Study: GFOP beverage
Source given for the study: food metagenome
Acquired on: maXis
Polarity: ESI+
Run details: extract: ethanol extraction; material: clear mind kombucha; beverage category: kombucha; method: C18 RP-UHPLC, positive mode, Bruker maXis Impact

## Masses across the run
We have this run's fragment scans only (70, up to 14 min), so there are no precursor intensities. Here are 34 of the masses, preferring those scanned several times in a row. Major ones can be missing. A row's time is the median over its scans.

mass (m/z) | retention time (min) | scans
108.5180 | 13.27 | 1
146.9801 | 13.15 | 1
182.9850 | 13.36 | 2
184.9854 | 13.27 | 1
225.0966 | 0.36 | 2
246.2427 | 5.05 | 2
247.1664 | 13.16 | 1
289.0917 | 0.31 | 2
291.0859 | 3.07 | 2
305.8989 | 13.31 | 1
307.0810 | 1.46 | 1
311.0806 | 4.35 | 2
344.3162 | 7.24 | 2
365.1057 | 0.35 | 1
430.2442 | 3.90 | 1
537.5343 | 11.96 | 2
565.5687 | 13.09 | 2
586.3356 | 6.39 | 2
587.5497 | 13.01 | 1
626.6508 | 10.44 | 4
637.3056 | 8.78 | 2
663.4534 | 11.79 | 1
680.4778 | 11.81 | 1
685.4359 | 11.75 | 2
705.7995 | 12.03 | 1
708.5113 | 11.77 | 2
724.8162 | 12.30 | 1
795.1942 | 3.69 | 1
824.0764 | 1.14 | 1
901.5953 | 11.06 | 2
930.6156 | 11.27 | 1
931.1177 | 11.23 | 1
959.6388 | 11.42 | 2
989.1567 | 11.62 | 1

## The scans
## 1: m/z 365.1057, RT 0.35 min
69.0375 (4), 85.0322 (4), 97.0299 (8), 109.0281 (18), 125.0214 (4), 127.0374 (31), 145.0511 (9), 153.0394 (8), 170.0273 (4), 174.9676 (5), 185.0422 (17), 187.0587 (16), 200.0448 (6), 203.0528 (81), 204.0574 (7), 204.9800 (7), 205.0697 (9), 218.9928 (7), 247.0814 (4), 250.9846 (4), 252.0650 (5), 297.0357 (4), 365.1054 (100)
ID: [M+Na]+ of C12H22O11; a weak lead is Trehalose, OCC1OC(OC2OC(CO)C(O)C(O)C2O)C(O)C(O)C1O or something close to it. Confidence 0.61.

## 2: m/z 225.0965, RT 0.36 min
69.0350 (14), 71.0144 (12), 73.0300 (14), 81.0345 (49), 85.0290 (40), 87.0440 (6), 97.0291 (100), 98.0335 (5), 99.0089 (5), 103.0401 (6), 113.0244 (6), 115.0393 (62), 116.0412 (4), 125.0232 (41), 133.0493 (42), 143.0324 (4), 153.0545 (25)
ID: Likely formula C8H16O7 ([M+H]+, ion C8H17O7+). Confidence 1.00. Class: Organooxygen compounds.
Candidates for C8H16O7 [M+H]+, with the chance of each: ethyl (2R,3S,4R,5R)-2,3,4,5,6-pentahydroxyhexanoate, CCOC(=O)C(O)C(O)C(O)C(O)CO (in silico) 14%; 3-ethylperoxy-2,4,5,6-tetrahydroxyhexanal, CCOOC(C(O)C=O)C(O)C(O)CO 3%; CCOCC(O)C(O)C(O)C(O)C(=O)O (in silico) 3%; other 80%

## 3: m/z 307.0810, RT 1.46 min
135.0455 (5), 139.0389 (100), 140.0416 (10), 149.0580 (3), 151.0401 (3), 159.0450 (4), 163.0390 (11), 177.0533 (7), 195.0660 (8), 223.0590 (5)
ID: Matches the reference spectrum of Epigallocatechin. Formula C15H14O7, ion [M+H]+, structure Oc1cc(O)c2c(c1)OC(c1cc(O)c(O)c(O)c1)C(O)C2.

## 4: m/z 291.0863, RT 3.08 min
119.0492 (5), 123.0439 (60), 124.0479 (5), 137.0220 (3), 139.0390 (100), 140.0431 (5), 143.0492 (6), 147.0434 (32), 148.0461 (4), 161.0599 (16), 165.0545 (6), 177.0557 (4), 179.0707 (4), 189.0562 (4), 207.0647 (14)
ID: Neutral formula C15H14O6 ([M+H]+); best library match epicatechin, SMILES C1(O)Cc2c(O)cc(O)cc2OC1c1ccc(O)c(O)c1. The isomer 3`,4,4`,5,7-Pentahydroxyflavan (Oc1cc(O)c2c(c1)OC(c1ccc(O)c(O)c1)CC2O) fits about as well.

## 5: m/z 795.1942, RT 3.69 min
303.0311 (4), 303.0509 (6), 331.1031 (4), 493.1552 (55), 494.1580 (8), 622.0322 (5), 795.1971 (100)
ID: Fragments: 331.1031 C14H19O9+, 303.0509 C15H11O7+. Likely formula C33H40O21 ([M+Na]+, ion C33H40NaO21+). Confidence 0.81.
Candidates for C33H40O21 [M+Na]+, with the chance of each: quercetin-3-O-glc-1-3-rham-1-6-glucoside, CC1OC(OCC2OC(Oc3c(-c4ccc(O)c(O)c4)oc4cc(O)cc(O)c4c3=O)C(O)C(O)C2O)C(O)C(OC2OC(CO)C(O)C(O)C2O)C1O 7%; CC1OC(Oc2c(-c3ccc(O)c(O)c3)oc3cc(O)cc(O)c3c2=O)C(O)C(O)C1OC1OC(CO)C(OC2OC(CO)C(O)C(O)C2O)C(O)C1O 3%; CC1OC(OCC2OC(Oc3c(-c4ccc(O)c(O)c4)oc4cc(O)cc(O)c4c3=O)C(O)C(O)C2OC2OC(CO)C(O)C(O)C2O)C(O)C(O)C1O 3%; other 87%

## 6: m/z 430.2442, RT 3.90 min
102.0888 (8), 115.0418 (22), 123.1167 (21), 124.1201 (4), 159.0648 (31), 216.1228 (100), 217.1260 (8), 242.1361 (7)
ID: Peaks explained: 216.1228 C10H18NO4+, 159.0648 C7H11O4+, 123.1167 C9H15+. [M+H]+ of C21H35NO8, probably COC(=O)CCC(=O)OCCN1C(C)(C)CC(OC(=O)CCC(=O)OC)CC1(C)C. Confidence 0.78.
Candidates for C21H35NO8 [M+H]+, with the chance of each: COC(=O)CCC(=O)OCCN1C(C)(C)CC(OC(=O)CCC(=O)OC)CC1(C)C 78%; other 22%

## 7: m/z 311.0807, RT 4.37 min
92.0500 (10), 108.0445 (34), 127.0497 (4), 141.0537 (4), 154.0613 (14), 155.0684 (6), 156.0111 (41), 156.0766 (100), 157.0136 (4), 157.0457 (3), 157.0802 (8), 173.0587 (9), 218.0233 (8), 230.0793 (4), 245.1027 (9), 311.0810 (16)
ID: [M+H]+ of C12H14N4O4S, probably Sulfadimethoxine, COc1cc(NS(=O)(=O)c2ccc(N)cc2)nc(OC)n1. Confidence 0.79.
Candidates for C12H14N4O4S [M+H]+, with the chance of each: Sulfadimethoxine, COc1cc(NS(=O)(=O)c2ccc(N)cc2)nc(OC)n1 79%; sulphamoprine, COc1cc(OC)nc(NS(=O)(=O)c2ccc(N)cc2)n1 9%; Sulfadoxine, COc1ncnc(NS(=O)(=O)c2ccc(N)cc2)c1OC 5%; other 7%

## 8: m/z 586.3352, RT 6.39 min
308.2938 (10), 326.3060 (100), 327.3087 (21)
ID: Peaks explained: 326.3060 C20H40NO2+, 308.2938 C20H38NO+. Tentatively the lipid PI-Cer 20:0;O2 (C26H52NO11P, [M+H]+). Confidence 0.92.

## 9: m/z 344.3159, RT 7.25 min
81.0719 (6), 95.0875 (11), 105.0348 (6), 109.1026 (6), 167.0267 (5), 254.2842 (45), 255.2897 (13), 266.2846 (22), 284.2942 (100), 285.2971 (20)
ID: Tentatively the lipid Cer 20:0;O2 (C20H41NO3, [M+H]+). Confidence 0.62.

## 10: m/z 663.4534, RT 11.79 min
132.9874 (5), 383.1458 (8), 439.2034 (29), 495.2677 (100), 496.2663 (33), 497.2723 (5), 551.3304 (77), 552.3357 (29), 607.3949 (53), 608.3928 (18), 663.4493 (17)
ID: [M+H]+, C42H63O4P, CC(C)(C)c1ccc(OP(=O)(Oc2ccc(C(C)(C)C)cc2C(C)(C)C)Oc2ccc(C(C)(C)C)cc2C(C)(C)C)c(C(C)(C)C)c1, Tris(2,4-di-tert-butylphenyl)phosphate [level 2]

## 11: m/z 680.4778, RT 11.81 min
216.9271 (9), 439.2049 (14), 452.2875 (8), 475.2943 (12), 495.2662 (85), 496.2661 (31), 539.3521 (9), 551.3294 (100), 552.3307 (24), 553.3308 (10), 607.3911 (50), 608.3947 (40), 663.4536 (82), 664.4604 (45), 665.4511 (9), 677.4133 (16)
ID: Elutes with scan 10, and the two masses fit one molecule, C42H63O4P, as [M+H]+ there and [M+NH4]+ here. Peaks explained: 663.4536 C42H64O4P+, 551.3294 C34H48O4P+, 495.2662 C30H40O4P+. [M+NH4]+ of C42H63O4P, probably Tris(2,4-di-tert-butylphenyl)phosphate, CC(C)(C)c1ccc(OP(=O)(Oc2ccc(C(C)(C)C)cc2C(C)(C)C)Oc2ccc(C(C)(C)C)cc2C(C)(C)C)c(C(C)(C)C)c1. Confidence 0.79.
Candidates for C42H63O4P [M+NH4]+, with the chance of each: Tris(2,4-di-tert-butylphenyl)phosphate, CC(C)(C)c1ccc(OP(=O)(Oc2ccc(C(C)(C)C)cc2C(C)(C)C)Oc2ccc(C(C)(C)C)cc2C(C)(C)C)c(C(C)(C)C)c1 79%; other 21%

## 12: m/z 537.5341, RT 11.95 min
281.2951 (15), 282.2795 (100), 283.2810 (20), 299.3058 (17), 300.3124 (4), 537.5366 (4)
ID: [M+H]+ of C34H68N2O2; a weak lead is N-[2-(hexadecanoylamino)ethyl]hexadecanamide, CCCCCCCCCCCCCCCC(=O)NCCNC(=O)CCCCCCCCCCCCCCC or something close to it. Confidence 0.68.

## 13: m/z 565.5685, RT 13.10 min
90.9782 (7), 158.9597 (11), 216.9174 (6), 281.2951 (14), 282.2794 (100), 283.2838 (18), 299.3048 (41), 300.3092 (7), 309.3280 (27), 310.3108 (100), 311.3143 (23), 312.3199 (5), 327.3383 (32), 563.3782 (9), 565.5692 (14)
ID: Fragment formulas: 327.3383 C20H43N2O+, 310.3108 C20H40NO+, 299.3048 C18H39N2O+, 282.2794 C18H36NO+. Likely formula C36H72N2O2 ([M+H]+, ion C36H73N2O2+). Confidence 0.99.
Candidates for C36H72N2O2 [M+H]+, with the chance of each: N-[2-(hexadecanoylamino)ethyl]octadecanamide, CCCCCCCCCCCCCCCCCC(=O)NCCNC(=O)CCCCCCCCCCCCCCC 60%; other 40%

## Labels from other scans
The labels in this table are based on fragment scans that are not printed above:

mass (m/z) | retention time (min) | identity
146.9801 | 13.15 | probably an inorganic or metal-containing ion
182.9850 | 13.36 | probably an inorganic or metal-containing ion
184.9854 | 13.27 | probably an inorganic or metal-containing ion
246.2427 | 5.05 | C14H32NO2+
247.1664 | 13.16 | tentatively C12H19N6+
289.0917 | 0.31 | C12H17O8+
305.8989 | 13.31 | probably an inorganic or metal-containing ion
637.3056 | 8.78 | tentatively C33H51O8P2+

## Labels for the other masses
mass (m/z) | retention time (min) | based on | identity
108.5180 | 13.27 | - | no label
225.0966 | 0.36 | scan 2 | probably C8H16O7 [M+H]+
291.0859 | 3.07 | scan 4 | putatively epicatechin or an isomer, C15H14O6 [M+H]+
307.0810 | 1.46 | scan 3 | putatively Epigallocatechin, C15H14O7 [M+H]+
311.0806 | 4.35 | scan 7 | likely Sulfadimethoxine, C12H14N4O4S [M+H]+, often an added standard
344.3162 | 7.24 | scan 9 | tentatively Cer 20:0;O2, C20H41NO3 [M+H]+
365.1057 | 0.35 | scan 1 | tentatively Trehalose or an isomer, C12H22O11 [M+Na]+
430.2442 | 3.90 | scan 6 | likely COC(=O)CCC(=O)OCCN1C(C)(C)CC(OC(=O)CCC(=O)OC)CC1(C)C, C21H35NO8 [M+H]+, usually a lab contaminant
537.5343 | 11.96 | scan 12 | tentatively N-[2-(hexadecanoylamino)ethyl]hexadecanamide or an isomer, C34H68N2O2 [M+H]+, usually a lab contaminant
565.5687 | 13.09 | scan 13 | probably C36H72N2O2 [M+H]+
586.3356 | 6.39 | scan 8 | tentatively PI-Cer 20:0;O2, C26H52NO11P [M+H]+
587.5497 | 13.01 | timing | probably [M+Na]+ of the molecule that gives 565.5687 (C36H72N2O2)
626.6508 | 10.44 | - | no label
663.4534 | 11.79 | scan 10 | putatively Tris(2,4-di-tert-butylphenyl)phosphate, C42H63O4P [M+H]+, usually a lab contaminant
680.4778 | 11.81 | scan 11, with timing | probably [M+NH4]+ of the molecule that gives 663.4534 (putatively Tris(2,4-di-tert-butylphenyl)phosphate), usually a lab contaminant
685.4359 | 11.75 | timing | probably [M+Na]+ of the molecule that gives 663.4534 (putatively Tris(2,4-di-tert-butylphenyl)phosphate), usually a lab contaminant
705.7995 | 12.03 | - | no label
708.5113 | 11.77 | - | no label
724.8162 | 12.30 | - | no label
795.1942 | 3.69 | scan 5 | probably C33H40O21 [M+Na]+
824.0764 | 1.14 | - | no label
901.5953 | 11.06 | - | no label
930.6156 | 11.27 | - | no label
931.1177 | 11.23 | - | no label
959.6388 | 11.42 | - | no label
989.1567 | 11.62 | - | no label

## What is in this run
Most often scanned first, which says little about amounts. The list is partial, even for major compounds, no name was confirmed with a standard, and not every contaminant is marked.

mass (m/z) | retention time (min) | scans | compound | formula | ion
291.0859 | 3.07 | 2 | putatively epicatechin or an isomer | C15H14O6 | [M+H]+
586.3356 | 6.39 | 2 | tentatively PI-Cer 20:0;O2 | C26H52NO11P | [M+H]+
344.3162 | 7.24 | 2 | tentatively Cer 20:0;O2 | C20H41NO3 | [M+H]+
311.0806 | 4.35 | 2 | likely Sulfadimethoxine, often an added standard | C12H14N4O4S | [M+H]+
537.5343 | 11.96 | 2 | tentatively N-[2-(hexadecanoylamino)ethyl]hexadecanamide or an isomer, usually a lab contaminant | C34H68N2O2 | [M+H]+
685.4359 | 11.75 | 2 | putatively Tris(2,4-di-tert-butylphenyl)phosphate, usually a lab contaminant | C42H63O4P | probably [M+Na]+
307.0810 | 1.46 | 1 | putatively Epigallocatechin | C15H14O7 | [M+H]+
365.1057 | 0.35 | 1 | tentatively Trehalose or an isomer | C12H22O11 | [M+Na]+
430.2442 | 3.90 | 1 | likely COC(=O)CCC(=O)OCCN1C(C)(C)CC(OC(=O)CCC(=O)OC)CC1(C)C, usually a lab contaminant | C21H35NO8 | [M+H]+